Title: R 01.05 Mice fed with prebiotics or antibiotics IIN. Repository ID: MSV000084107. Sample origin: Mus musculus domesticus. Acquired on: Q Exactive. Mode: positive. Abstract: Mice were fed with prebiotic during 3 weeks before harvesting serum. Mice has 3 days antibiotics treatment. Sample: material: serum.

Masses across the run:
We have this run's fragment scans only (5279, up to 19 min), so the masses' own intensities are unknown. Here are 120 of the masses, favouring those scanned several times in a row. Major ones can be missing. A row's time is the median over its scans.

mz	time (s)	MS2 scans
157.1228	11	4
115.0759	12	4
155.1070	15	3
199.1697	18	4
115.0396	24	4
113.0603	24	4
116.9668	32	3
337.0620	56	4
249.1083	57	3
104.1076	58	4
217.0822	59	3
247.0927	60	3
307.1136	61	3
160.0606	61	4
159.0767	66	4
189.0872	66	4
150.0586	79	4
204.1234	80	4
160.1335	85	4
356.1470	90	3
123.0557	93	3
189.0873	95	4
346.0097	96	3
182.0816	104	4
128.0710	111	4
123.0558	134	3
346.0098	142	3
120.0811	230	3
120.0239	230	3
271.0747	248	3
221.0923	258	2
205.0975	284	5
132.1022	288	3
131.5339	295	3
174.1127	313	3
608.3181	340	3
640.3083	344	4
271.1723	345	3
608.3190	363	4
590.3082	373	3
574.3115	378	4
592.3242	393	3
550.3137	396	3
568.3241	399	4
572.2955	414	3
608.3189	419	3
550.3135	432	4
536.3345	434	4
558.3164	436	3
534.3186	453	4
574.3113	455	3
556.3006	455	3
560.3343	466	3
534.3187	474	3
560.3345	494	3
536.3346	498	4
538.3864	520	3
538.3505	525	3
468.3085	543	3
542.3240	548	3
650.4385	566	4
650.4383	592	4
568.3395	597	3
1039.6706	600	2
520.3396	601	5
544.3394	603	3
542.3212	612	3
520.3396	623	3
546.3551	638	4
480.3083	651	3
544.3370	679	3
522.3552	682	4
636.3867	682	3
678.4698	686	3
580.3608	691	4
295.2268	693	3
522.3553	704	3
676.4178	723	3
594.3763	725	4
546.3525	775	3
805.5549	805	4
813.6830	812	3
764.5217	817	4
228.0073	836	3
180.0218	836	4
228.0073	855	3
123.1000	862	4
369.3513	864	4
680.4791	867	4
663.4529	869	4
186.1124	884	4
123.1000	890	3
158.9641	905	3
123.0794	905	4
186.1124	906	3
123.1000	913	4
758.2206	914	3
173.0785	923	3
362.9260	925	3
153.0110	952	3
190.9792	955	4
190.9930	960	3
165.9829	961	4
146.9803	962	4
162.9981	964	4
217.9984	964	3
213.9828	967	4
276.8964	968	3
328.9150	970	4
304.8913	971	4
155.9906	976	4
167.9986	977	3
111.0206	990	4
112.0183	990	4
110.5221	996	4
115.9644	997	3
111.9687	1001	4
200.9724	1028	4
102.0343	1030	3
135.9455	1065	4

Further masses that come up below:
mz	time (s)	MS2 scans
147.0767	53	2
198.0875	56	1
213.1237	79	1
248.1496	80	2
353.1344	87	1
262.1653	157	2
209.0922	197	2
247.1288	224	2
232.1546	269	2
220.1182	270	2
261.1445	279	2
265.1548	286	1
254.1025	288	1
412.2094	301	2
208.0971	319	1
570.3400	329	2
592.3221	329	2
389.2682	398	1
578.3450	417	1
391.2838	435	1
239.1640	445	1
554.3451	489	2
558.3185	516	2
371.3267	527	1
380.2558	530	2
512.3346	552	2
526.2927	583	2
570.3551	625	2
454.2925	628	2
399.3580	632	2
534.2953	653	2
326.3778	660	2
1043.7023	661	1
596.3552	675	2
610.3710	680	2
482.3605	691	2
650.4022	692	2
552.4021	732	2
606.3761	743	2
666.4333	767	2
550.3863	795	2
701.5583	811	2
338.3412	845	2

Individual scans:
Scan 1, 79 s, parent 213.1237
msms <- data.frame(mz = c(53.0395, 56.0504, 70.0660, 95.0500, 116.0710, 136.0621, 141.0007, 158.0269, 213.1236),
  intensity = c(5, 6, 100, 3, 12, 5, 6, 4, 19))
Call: Tentatively Pro-Pro, O=C(O)C1CCCN1C(=O)C1CCCN1 or a related isomer (C10H16N2O3, [M+H]+). Estimated probability 0.58. Class: Carboxylic acids and derivatives.
Peaks:
m/z 213.1236 precursor
m/z 116.0710 C5H10NO2+ (C5H7NO lost)
m/z 70.0660 C4H8N+
m/z 56.0504 C3H6N+
m/z 53.0395 C4H5+

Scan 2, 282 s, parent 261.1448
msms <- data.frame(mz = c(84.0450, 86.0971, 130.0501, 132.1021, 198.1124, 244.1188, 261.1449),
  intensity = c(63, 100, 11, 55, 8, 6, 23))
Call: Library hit: gamma-Glutamylleucine; C11H20N2O5; [M+H]+; CC(C)CC(N=C(O)CCC(N)C(=O)O)C(=O)O. Stereochemistry is not determined. Class: Organic acids and derivatives / Carboxylic acids and derivatives.
Peaks:
m/z 261.1449 precursor
m/z 244.1188 C11H18NO5+ (NH3 lost)
m/z 198.1124 C10H16NO3+ (CH5NO2 lost)
m/z 132.1021 C6H14NO2+
m/z 130.0501 C5H8NO3+
m/z 86.0971 C5H12N+
m/z 84.0450 C4H6NO+

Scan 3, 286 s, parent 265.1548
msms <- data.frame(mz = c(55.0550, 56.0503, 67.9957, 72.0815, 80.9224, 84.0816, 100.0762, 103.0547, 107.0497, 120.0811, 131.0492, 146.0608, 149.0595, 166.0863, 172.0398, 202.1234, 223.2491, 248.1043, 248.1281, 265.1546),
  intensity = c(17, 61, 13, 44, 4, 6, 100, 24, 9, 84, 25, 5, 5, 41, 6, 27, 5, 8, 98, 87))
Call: [M+H]+ of C14H20N2O3; best candidate, uncertain: 2-(5-aminopentanoylamino)-3-phenylpropanoic acid, NCCCCC(=O)NC(Cc1ccccc1)C(=O)O. Estimated probability 0.59.
Ranked candidates for C14H20N2O3 [M+H]+:
2-(5-aminopentanoylamino)-3-phenylpropanoic acid, NCCCCC(=O)NC(Cc1ccccc1)C(=O)O 59%
none of these 41%
Peaks:
m/z 265.1546 precursor
m/z 248.1281 C14H18NO3+ (NH3 lost)
m/z 202.1234 C13H16NO+ (CH5NO2 lost)
m/z 166.0863 C9H12NO2+ (C5H9NO lost)
m/z 149.0595 C9H9O2+
m/z 146.0608 C9H8NO+
m/z 131.0492 C9H7O+
m/z 120.0811 C8H10N+
m/z 107.0497 C7H7O+
m/z 103.0547 C8H7+
m/z 100.0762 C5H10NO+
m/z 84.0816 C5H10N+
m/z 72.0815 C4H10N+
m/z 56.0503 C3H6N+
m/z 55.0550 C4H7+

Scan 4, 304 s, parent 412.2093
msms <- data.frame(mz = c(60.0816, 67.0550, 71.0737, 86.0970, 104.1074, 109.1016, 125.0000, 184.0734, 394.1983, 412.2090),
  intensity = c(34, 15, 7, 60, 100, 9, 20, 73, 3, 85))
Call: A weak lead: LPC 9:1;O, C17H34NO8P, [M+H]+. Estimated probability 0.76.
Peaks:
m/z 412.2090 precursor
m/z 184.0734 C5H15NO4P+
m/z 125.0000 C2H6O4P+
m/z 109.1016 C8H13+
m/z 104.1074 C5H14NO+
m/z 86.0970 C5H12N+
m/z 67.0550 C5H7+
m/z 60.0816 C3H10N+

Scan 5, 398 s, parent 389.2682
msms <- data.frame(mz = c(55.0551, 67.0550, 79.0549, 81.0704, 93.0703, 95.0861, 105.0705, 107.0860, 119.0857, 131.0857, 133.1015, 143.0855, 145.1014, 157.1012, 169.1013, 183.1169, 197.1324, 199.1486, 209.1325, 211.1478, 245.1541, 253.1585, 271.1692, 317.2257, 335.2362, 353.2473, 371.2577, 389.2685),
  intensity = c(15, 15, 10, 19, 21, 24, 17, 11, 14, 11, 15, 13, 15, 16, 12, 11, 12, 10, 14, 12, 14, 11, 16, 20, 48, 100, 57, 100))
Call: [M+H-H2O]+ of C24H38O5, probably 7-Ketodeoxycholic acid, CC(CCC(=O)O)C1CCC2C3C(=O)CC4CC(O)CCC4(C)C3CC(O)C12C. Estimated probability 0.78. Class: Steroids and steroid derivatives.
Ranked candidates for C24H38O5 [M+H-H2O]+:
7-Ketodeoxycholic acid, CC(CCC(=O)O)C1CCC2C3C(=O)CC4CC(O)CCC4(C)C3CC(O)C12C 78%
none of these 22%
Peaks:
m/z 389.2685 precursor
m/z 353.2473 C24H33O2+ (2 H2O lost)
m/z 271.1692 C18H23O2+
m/z 245.1541 C16H21O2+
m/z 209.1325 C16H17+
m/z 199.1486 C15H19+
m/z 197.1324 C15H17+
m/z 183.1169 C14H15+
m/z 169.1013 C13H13+
m/z 157.1012 C12H13+
m/z 145.1014 C11H13+
m/z 143.0855 C11H11+
m/z 133.1015 C10H13+
m/z 131.0857 C10H11+
m/z 119.0857 C9H11+
m/z 107.0860 C8H11+
m/z 105.0705 C8H9+
m/z 95.0861 C7H11+
m/z 93.0703 C7H9+
m/z 81.0704 C6H9+
m/z 79.0549 C6H7+
m/z 67.0550 C5H7+
m/z 55.0551 C4H7+

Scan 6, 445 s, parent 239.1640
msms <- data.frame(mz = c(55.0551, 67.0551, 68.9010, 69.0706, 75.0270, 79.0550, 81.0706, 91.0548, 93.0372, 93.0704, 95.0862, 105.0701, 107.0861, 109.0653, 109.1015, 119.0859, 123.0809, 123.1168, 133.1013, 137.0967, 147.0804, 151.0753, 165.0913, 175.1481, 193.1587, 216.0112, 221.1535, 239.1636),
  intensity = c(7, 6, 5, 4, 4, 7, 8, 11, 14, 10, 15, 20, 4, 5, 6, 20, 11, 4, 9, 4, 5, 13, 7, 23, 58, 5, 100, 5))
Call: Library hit: 3,4-Dimethyl-5-pentyl-2-furanpropanoic acid; C14H22O3; [M+H]+; c1(CCC(=O)O)oc(CCCCC)c(C)c1C. Belongs to Lipids and lipid-like molecules / Fatty Acyls.
Peaks:
m/z 239.1636 precursor
m/z 221.1535 C14H21O2+ (H2O lost)
m/z 193.1587 C13H21O+ (CH2O2 lost)
m/z 175.1481 C13H19+ (CH2O2 + H2O lost)
m/z 165.0913 C10H13O2+ (C4H10O lost)
m/z 151.0753 C9H11O2+ (C5H12O lost)
m/z 137.0967 C9H13O+
m/z 133.1013 C10H13+
m/z 123.1168 C9H15+
m/z 123.0809 C8H11O+
m/z 119.0859 C9H11+
m/z 109.1015 C8H13+
m/z 109.0653 C7H9O+
m/z 107.0861 C8H11+
m/z 105.0701 C8H9+
m/z 95.0862 C7H11+
m/z 93.0704 C7H9+
m/z 91.0548 C7H7+
m/z 81.0706 C6H9+
m/z 79.0550 C6H7+
m/z 69.0706 C5H9+
m/z 67.0551 C5H7+

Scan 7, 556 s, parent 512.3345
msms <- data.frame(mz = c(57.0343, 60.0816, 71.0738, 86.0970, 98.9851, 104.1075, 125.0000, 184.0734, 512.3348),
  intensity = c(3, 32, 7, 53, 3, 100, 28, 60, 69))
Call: A weak lead: LPC 16:0;O, C24H50NO8P, [M+H]+. Estimated probability 0.97.
Peaks:
m/z 512.3348 precursor
m/z 184.0734 C5H15NO4P+
m/z 125.0000 C2H6O4P+
m/z 104.1075 C5H14NO+
m/z 86.0970 C5H12N+
m/z 60.0816 C3H10N+

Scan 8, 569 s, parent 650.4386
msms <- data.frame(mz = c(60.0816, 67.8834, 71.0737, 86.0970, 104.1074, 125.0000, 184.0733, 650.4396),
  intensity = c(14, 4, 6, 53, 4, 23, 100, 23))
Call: Probably PC 25:1;O, C33H65NO9P, as [M]+. Estimated probability 0.70.
Peaks:
m/z 650.4396 precursor
m/z 184.0733 C5H15NO4P+
m/z 125.0000 C2H6O4P+
m/z 104.1074 C5H14NO+
m/z 86.0970 C5H12N+
m/z 60.0816 C3H10N+

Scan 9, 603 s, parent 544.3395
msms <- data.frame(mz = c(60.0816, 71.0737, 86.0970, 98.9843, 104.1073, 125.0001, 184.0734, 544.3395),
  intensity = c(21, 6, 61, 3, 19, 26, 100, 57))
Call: Level 3: LPC 20:4 | C28H50NO7P | [M+H]+.
Peaks:
m/z 544.3395 precursor
m/z 184.0734 C5H15NO4P+
m/z 125.0001 C2H6O4P+
m/z 104.1073 C5H14NO+
m/z 86.0970 C5H12N+
m/z 60.0816 C3H10N+

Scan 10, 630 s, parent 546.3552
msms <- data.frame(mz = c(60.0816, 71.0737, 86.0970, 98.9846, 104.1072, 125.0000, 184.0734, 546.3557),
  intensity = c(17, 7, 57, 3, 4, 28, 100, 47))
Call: [M+H]+ of LPC 20:3, C28H52NO7P (rule-based lipid annotation).
Peaks:
m/z 546.3557 precursor
m/z 184.0734 C5H15NO4P+
m/z 125.0000 C2H6O4P+
m/z 104.1072 C5H14NO+
m/z 86.0970 C5H12N+
m/z 60.0816 C3H10N+

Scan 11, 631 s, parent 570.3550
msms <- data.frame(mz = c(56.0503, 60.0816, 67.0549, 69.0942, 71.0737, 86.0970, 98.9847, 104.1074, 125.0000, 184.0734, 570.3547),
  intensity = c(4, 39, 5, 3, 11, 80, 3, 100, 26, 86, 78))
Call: LPC 22:5, C30H52NO7P, [M+H]+; lysophosphatidylcholine by its class-specific fragments.
Peaks:
m/z 570.3547 precursor
m/z 184.0734 C5H15NO4P+
m/z 125.0000 C2H6O4P+
m/z 104.1074 C5H14NO+
m/z 86.0970 C5H12N+
m/z 67.0549 C5H7+
m/z 60.0816 C3H10N+

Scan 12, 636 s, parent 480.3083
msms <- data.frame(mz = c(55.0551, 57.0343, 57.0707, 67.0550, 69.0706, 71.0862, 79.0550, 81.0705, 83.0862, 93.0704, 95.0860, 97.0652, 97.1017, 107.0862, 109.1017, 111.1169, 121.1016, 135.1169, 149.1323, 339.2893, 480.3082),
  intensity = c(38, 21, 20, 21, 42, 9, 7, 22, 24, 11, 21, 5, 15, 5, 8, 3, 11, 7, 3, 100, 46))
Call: Lipid: LPE 18:1 (C23H46NO7P, [M+H]+).
Peaks:
m/z 480.3082 precursor
m/z 339.2893 C21H39O3+
m/z 135.1169 C10H15+
m/z 121.1016 C9H13+
m/z 109.1017 C8H13+
m/z 107.0862 C8H11+
m/z 97.1017 C7H13+
m/z 97.0652 C6H9O+
m/z 95.0860 C7H11+
m/z 93.0704 C7H9+
m/z 83.0862 C6H11+
m/z 81.0705 C6H9+
m/z 79.0550 C6H7+
m/z 71.0862 C5H11+
m/z 69.0706 C5H9+
m/z 67.0550 C5H7+
m/z 57.0707 C4H9+
m/z 57.0343 C3H5O+
m/z 55.0551 C4H7+

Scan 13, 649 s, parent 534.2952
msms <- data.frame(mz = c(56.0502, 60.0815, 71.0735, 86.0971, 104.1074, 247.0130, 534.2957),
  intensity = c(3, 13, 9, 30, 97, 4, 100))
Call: Probably LPC 16:0, C24H50NO7P, as [M+K]+. This scan alone may not settle the call. Estimated probability 0.74.
Peaks:
m/z 534.2957 precursor
m/z 247.0130 C7H13KO5P+
m/z 104.1074 C5H14NO+
m/z 86.0971 C5H12N+
m/z 60.0815 C3H10N+

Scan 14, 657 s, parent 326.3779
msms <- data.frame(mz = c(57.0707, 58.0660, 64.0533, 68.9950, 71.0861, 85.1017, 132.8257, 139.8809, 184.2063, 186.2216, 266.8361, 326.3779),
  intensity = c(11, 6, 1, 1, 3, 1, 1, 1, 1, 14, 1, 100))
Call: [M]+ of C22H48N: Didecyl-dimethylammonium, CCCCCCCCCC[N+](C)(C)CCCCCCCCCC, or an isomer much like it. Estimated probability 0.97. Class: Organonitrogen compounds.
Peaks:
m/z 326.3779 precursor
m/z 186.2216 C12H28N+
m/z 184.2063 C12H26N+
m/z 85.1017 C6H13+
m/z 71.0861 C5H11+
m/z 58.0660 C3H8N+
m/z 57.0707 C4H9+

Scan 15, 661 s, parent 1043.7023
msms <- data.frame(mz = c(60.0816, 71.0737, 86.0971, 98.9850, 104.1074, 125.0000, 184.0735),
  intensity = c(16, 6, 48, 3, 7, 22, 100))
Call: Probably LPC 18:1, C26H52NO7P, as [2M+H]+. Another ion of the same compound would help confirm this. Estimated probability 0.85.
Peaks:
m/z 184.0735 C5H15NO4P+
m/z 125.0000 C2H6O4P+
m/z 104.1074 C5H14NO+
m/z 86.0971 C5H12N+
m/z 60.0816 C3H10N+

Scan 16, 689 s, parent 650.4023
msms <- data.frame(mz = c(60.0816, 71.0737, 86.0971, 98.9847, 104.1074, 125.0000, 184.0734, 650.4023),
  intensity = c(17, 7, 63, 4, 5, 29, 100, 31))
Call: Lipid PC 24:2;O2 (C32H61NO10P, [M]+); chains and positions are not fixed. Estimated probability 0.95.
Peaks:
m/z 650.4023 precursor
m/z 184.0734 C5H15NO4P+
m/z 125.0000 C2H6O4P+
m/z 104.1074 C5H14NO+
m/z 86.0971 C5H12N+
m/z 60.0816 C3H10N+

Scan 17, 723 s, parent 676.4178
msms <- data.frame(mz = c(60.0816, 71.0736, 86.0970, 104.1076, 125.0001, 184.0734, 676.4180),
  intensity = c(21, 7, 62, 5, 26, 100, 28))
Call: A weak lead: PC 26:3;O2, C34H62NO10P, [M+H]+. Estimated probability 0.67.
Peaks:
m/z 676.4180 precursor
m/z 184.0734 C5H15NO4P+
m/z 125.0001 C2H6O4P+
m/z 104.1076 C5H14NO+
m/z 86.0970 C5H12N+
m/z 60.0816 C3H10N+

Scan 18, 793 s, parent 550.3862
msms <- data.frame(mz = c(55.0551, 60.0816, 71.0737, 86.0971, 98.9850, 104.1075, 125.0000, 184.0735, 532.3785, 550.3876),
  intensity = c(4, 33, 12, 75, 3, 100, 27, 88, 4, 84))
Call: LPC 20:1, C28H56NO7P, [M+H]+; lysophosphatidylcholine by its class-specific fragments.
Peaks:
m/z 550.3876 precursor
m/z 184.0735 C5H15NO4P+
m/z 125.0000 C2H6O4P+
m/z 104.1075 C5H14NO+
m/z 86.0971 C5H12N+
m/z 60.0816 C3H10N+

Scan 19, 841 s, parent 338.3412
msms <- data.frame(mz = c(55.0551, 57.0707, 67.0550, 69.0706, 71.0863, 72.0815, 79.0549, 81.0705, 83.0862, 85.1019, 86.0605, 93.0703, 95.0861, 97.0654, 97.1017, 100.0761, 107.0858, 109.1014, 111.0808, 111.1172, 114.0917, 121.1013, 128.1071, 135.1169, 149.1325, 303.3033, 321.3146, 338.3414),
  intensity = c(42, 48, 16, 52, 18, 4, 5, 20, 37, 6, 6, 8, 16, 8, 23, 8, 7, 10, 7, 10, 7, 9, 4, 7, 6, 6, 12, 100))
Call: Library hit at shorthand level: FA 22:1 amide | C22H43NO | [M+H]+. Class: fatty acid amide.
Peaks:
m/z 338.3414 precursor
m/z 149.1325 C11H17+
m/z 135.1169 C10H15+
m/z 128.1071 C7H14NO+
m/z 121.1013 C9H13+
m/z 114.0917 C6H12NO+
m/z 111.1172 C8H15+
m/z 111.0808 C7H11O+
m/z 109.1014 C8H13+
m/z 107.0858 C8H11+
m/z 100.0761 C5H10NO+
m/z 97.1017 C7H13+
m/z 97.0654 C6H9O+
m/z 95.0861 C7H11+
m/z 93.0703 C7H9+
m/z 86.0605 C4H8NO+
m/z 85.1019 C6H13+
m/z 83.0862 C6H11+
m/z 81.0705 C6H9+
m/z 79.0549 C6H7+
m/z 71.0863 C5H11+
m/z 69.0706 C5H9+
m/z 67.0550 C5H7+
m/z 57.0707 C4H9+
m/z 55.0551 C4H7+

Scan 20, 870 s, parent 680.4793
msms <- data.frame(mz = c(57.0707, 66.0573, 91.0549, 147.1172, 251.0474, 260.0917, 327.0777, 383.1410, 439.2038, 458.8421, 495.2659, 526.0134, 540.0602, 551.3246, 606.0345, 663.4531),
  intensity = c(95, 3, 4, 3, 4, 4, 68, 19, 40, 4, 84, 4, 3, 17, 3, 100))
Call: [M+NH4]+ of C42H63O4P, probably Tris(2,4-di-tert-butylphenyl)phosphate, CC(C)(C)c1ccc(OP(=O)(Oc2ccc(C(C)(C)C)cc2C(C)(C)C)Oc2ccc(C(C)(C)C)cc2C(C)(C)C)c(C(C)(C)C)c1. Estimated probability 0.73.
Ranked candidates for C42H63O4P [M+NH4]+:
Tris(2,4-di-tert-butylphenyl)phosphate, CC(C)(C)c1ccc(OP(=O)(Oc2ccc(C(C)(C)C)cc2C(C)(C)C)Oc2ccc(C(C)(C)C)cc2C(C)(C)C)c(C(C)(C)C)c1 73%
none of these 27%
Peaks:
m/z 663.4531 C42H64O4P+ (NH3 lost)
m/z 495.2659 C30H40O4P+
m/z 439.2038 C26H32O4P+
m/z 383.1410 C22H24O4P+
m/z 57.0707 C4H9+

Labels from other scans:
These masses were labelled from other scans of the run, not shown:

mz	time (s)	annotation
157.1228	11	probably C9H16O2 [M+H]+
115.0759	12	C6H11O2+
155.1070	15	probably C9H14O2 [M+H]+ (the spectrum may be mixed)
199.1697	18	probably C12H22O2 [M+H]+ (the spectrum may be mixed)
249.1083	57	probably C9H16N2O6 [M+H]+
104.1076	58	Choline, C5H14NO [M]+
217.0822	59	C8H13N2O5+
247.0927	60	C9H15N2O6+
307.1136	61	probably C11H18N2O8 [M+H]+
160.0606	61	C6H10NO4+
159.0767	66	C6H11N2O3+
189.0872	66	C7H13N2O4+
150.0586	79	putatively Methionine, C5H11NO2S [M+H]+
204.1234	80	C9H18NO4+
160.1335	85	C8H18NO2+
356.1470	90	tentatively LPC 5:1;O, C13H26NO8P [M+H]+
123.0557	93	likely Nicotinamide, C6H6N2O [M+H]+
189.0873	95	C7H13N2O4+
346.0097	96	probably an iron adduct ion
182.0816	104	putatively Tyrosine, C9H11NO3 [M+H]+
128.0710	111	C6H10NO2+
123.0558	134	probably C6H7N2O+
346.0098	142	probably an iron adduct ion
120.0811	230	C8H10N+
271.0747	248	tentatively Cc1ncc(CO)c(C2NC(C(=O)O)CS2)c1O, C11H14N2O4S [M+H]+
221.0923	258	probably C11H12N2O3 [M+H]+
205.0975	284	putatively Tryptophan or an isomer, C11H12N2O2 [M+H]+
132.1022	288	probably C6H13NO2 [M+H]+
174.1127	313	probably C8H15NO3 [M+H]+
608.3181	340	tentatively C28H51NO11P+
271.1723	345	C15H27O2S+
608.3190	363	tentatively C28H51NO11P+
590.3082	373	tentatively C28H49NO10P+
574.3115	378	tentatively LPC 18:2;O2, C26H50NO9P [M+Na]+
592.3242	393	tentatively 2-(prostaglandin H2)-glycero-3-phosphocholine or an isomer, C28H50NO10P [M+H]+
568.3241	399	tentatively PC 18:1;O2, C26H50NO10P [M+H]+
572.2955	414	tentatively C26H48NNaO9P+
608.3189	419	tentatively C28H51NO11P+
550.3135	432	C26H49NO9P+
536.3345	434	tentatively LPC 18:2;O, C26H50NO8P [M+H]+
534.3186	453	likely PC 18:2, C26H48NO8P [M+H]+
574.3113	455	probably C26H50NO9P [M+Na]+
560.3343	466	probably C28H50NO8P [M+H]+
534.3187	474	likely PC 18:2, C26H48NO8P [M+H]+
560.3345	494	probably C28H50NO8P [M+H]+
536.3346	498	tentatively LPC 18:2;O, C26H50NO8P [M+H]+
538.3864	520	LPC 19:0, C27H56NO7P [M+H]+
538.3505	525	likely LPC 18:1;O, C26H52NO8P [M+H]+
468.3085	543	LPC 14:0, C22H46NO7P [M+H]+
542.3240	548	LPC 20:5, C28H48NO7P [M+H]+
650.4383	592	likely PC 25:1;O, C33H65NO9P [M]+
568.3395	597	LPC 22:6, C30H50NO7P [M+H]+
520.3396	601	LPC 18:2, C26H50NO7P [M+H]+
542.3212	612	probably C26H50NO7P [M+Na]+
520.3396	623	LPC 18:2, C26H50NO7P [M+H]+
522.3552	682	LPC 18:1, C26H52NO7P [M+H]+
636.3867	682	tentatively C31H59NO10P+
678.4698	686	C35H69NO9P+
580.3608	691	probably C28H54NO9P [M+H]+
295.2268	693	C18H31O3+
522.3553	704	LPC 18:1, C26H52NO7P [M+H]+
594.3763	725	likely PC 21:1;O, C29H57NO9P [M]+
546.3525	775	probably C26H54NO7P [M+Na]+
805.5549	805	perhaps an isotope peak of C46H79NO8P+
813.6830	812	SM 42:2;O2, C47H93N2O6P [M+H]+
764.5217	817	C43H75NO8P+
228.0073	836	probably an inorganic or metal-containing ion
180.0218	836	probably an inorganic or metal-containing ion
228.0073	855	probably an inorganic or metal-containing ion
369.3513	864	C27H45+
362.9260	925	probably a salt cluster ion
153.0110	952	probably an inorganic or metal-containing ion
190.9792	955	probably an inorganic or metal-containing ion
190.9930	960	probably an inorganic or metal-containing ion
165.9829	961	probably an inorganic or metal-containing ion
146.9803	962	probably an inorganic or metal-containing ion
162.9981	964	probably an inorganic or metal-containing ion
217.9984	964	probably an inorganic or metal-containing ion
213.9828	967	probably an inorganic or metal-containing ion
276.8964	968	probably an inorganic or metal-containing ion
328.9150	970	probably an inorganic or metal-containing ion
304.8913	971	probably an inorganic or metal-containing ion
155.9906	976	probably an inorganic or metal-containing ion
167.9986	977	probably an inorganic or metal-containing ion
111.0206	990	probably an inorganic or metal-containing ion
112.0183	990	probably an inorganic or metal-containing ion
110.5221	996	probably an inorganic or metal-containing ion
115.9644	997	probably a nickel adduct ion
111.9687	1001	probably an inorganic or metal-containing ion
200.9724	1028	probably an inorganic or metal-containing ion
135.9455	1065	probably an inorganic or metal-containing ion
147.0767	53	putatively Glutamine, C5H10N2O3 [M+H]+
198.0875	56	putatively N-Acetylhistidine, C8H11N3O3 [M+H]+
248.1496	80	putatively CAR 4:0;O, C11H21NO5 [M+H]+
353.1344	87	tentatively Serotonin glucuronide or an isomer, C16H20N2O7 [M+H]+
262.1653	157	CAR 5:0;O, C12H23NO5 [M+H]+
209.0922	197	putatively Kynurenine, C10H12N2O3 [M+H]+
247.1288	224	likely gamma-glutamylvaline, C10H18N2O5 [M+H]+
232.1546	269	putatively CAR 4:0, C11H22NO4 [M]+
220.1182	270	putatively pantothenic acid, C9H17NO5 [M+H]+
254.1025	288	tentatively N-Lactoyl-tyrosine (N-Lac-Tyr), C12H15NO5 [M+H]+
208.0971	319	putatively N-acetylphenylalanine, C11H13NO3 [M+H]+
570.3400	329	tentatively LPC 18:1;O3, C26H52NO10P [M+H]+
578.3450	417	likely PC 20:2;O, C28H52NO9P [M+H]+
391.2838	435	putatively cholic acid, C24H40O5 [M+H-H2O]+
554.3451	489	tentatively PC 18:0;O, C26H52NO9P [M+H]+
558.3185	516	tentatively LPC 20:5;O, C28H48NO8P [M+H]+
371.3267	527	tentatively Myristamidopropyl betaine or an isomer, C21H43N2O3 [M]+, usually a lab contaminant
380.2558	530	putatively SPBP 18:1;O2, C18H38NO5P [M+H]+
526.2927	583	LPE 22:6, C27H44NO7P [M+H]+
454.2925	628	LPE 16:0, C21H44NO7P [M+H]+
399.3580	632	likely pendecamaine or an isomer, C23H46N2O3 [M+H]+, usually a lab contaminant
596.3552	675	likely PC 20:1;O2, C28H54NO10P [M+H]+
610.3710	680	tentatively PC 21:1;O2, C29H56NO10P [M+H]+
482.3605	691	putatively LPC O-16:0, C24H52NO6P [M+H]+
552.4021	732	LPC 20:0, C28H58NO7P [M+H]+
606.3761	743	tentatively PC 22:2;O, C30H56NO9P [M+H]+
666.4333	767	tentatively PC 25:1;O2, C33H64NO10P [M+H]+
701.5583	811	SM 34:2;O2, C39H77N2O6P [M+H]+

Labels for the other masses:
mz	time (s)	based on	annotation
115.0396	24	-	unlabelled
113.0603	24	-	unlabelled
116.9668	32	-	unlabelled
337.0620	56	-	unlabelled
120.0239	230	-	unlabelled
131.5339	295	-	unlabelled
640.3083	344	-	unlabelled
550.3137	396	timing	probably [M+H-H2O]+ of the molecule that gives 568.3241 (tentatively PC 18:1;O2)
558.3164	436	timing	probably [M+Na]+ of the molecule that gives 536.3345 (tentatively LPC 18:2;O)
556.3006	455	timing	probably [M+Na]+ of the molecule that gives 534.3186 (likely PC 18:2)
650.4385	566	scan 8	likely PC 25:1;O, C33H65NO9P [M]+
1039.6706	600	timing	probably [2M+H]+ of the molecule that gives 520.3396 (LPC 18:2)
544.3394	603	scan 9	LPC 20:4, C28H50NO7P [M+H]+
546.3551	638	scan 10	LPC 20:3, C28H52NO7P [M+H]+
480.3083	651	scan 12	LPE 18:1, C23H46NO7P [M+H]+
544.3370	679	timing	probably [M+Na]+ of the molecule that gives 522.3552 (LPC 18:1)
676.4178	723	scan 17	tentatively PC 26:3;O2, C34H62NO10P [M+H]+
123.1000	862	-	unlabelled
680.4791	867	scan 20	likely Tris(2,4-di-tert-butylphenyl)phosphate, C42H63O4P [M+NH4]+, usually a lab contaminant
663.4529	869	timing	probably [M+H]+ of the molecule that gives 680.4791 (likely Tris(2,4-di-tert-butylphenyl)phosphate), usually a lab contaminant
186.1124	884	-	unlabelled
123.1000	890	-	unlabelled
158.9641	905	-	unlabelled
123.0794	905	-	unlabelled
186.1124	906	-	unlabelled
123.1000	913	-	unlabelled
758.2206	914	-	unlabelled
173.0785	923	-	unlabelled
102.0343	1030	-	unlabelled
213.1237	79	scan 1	tentatively Pro-Pro or an isomer, C10H16N2O3 [M+H]+
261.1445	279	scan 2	putatively gamma-Glutamylleucine or an isomer, C11H20N2O5 [M+H]+
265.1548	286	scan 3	tentatively 2-(5-aminopentanoylamino)-3-phenylpropanoic acid, C14H20N2O3 [M+H]+
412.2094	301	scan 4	tentatively LPC 9:1;O, C17H34NO8P [M+H]+
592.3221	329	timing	probably [M+Na]+ of the molecule that gives 570.3400 (tentatively LPC 18:1;O3)
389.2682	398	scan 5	likely 7-Ketodeoxycholic acid, C24H38O5 [M+H-H2O]+
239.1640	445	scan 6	putatively 3,4-Dimethyl-5-pentyl-2-furanpropanoic acid, C14H22O3 [M+H]+
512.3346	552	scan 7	tentatively LPC 16:0;O, C24H50NO8P [M+H]+
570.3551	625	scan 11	LPC 22:5, C30H52NO7P [M+H]+
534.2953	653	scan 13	likely LPC 16:0, C24H50NO7P [M+K]+
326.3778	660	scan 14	Didecyl-dimethylammonium or an isomer, C22H48N [M]+, usually a lab contaminant
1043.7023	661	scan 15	likely LPC 18:1, C26H52NO7P [2M+H]+
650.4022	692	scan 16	PC 24:2;O2, C32H61NO10P [M]+
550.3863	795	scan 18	LPC 20:1, C28H56NO7P [M+H]+
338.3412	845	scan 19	putatively FA 22:1 amide, C22H43NO [M+H]+, usually a lab contaminant

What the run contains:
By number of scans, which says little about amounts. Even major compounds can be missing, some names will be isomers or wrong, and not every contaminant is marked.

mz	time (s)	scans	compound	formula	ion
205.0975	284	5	putatively Tryptophan or an isomer	C11H12N2O2	[M+H]+
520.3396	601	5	LPC 18:2	C26H50NO7P	[M+H]+
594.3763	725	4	likely PC 21:1;O	C29H57NO9P	[M]+
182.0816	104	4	putatively Tyrosine	C9H11NO3	[M+H]+
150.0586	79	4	putatively Methionine	C5H11NO2S	[M+H]+
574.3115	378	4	tentatively LPC 18:2;O2	C26H50NO9P	[M+Na]+
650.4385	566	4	likely PC 25:1;O	C33H65NO9P	[M]+
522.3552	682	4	LPC 18:1	C26H52NO7P	[M+H]+
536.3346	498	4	tentatively LPC 18:2;O	C26H50NO8P	[M+H]+
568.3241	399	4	tentatively PC 18:1;O2	C26H50NO10P	[M+H]+
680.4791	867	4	likely Tris(2,4-di-tert-butylphenyl)phosphate, usually a lab contaminant	C42H63O4P	[M+NH4]+
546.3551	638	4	LPC 20:3	C28H52NO7P	[M+H]+
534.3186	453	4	likely PC 18:2	C26H48NO8P	[M+H]+
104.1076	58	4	Choline	C5H14NO	[M]+
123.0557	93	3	likely Nicotinamide	C6H6N2O	[M+H]+
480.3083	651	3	LPE 18:1	C23H46NO7P	[M+H]+
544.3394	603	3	LPC 20:4	C28H50NO7P	[M+H]+
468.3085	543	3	LPC 14:0	C22H46NO7P	[M+H]+
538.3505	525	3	likely LPC 18:1;O	C26H52NO8P	[M+H]+
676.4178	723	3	tentatively PC 26:3;O2	C34H62NO10P	[M+H]+
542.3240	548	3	LPC 20:5	C28H48NO7P	[M+H]+
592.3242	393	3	tentatively 2-(prostaglandin H2)-glycero-3-phosphocholine or an isomer	C28H50NO10P	[M+H]+
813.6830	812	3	SM 42:2;O2	C47H93N2O6P	[M+H]+
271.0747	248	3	tentatively Cc1ncc(CO)c(C2NC(C(=O)O)CS2)c1O	C11H14N2O4S	[M+H]+
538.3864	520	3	LPC 19:0	C27H56NO7P	[M+H]+
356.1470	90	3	tentatively LPC 5:1;O	C13H26NO8P	[M+H]+
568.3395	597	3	LPC 22:6	C30H50NO7P	[M+H]+
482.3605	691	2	putatively LPC O-16:0	C24H52NO6P	[M+H]+
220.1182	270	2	putatively pantothenic acid	C9H17NO5	[M+H]+
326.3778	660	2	Didecyl-dimethylammonium or an isomer, usually a lab contaminant	C22H48N	[M]+
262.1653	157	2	CAR 5:0;O	C12H23NO5	[M+H]+
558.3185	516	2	tentatively LPC 20:5;O	C28H48NO8P	[M+H]+
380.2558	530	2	putatively SPBP 18:1;O2	C18H38NO5P	[M+H]+
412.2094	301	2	tentatively LPC 9:1;O	C17H34NO8P	[M+H]+
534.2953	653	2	likely LPC 16:0	C24H50NO7P	[M+K]+
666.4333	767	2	tentatively PC 25:1;O2	C33H64NO10P	[M+H]+
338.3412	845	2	putatively FA 22:1 amide, usually a lab contaminant	C22H43NO	[M+H]+
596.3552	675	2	likely PC 20:1;O2	C28H54NO10P	[M+H]+
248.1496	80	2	putatively CAR 4:0;O	C11H21NO5	[M+H]+
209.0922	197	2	putatively Kynurenine	C10H12N2O3	[M+H]+
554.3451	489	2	tentatively PC 18:0;O	C26H52NO9P	[M+H]+
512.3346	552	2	tentatively LPC 16:0;O	C24H50NO8P	[M+H]+
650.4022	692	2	PC 24:2;O2	C32H61NO10P	[M]+
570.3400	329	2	tentatively LPC 18:1;O3	C26H52NO10P	[M+H]+
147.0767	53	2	putatively Glutamine	C5H10N2O3	[M+H]+
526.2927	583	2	LPE 22:6	C27H44NO7P	[M+H]+
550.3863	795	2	LPC 20:1	C28H56NO7P	[M+H]+
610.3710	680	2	tentatively PC 21:1;O2	C29H56NO10P	[M+H]+
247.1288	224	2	likely gamma-glutamylvaline	C10H18N2O5	[M+H]+
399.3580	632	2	likely pendecamaine or an isomer, usually a lab contaminant	C23H46N2O3	[M+H]+
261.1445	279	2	putatively gamma-Glutamylleucine or an isomer	C11H20N2O5	[M+H]+
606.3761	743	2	tentatively PC 22:2;O	C30H56NO9P	[M+H]+
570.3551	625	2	LPC 22:5	C30H52NO7P	[M+H]+
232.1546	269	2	putatively CAR 4:0	C11H22NO4	[M]+
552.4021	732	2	LPC 20:0	C28H58NO7P	[M+H]+
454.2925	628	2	LPE 16:0	C21H44NO7P	[M+H]+
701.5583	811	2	SM 34:2;O2	C39H77N2O6P	[M+H]+
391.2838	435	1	putatively cholic acid	C24H40O5	[M+H-H2O]+
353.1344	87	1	tentatively Serotonin glucuronide or an isomer	C16H20N2O7	[M+H]+
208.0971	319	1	putatively N-acetylphenylalanine	C11H13NO3	[M+H]+
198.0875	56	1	putatively N-Acetylhistidine	C8H11N3O3	[M+H]+
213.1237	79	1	tentatively Pro-Pro or an isomer	C10H16N2O3	[M+H]+
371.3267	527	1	tentatively Myristamidopropyl betaine or an isomer, usually a lab contaminant	C21H43N2O3	[M]+
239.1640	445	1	putatively 3,4-Dimethyl-5-pentyl-2-furanpropanoic acid	C14H22O3	[M+H]+
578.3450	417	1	likely PC 20:2;O	C28H52NO9P	[M+H]+
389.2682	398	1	likely 7-Ketodeoxycholic acid	C24H38O5	[M+H-H2O]+
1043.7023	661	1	likely LPC 18:1	C26H52NO7P	[2M+H]+
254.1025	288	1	tentatively N-Lactoyl-tyrosine (N-Lac-Tyr)	C12H15NO5	[M+H]+
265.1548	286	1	tentatively 2-(5-aminopentanoylamino)-3-phenylpropanoic acid	C14H20N2O3	[M+H]+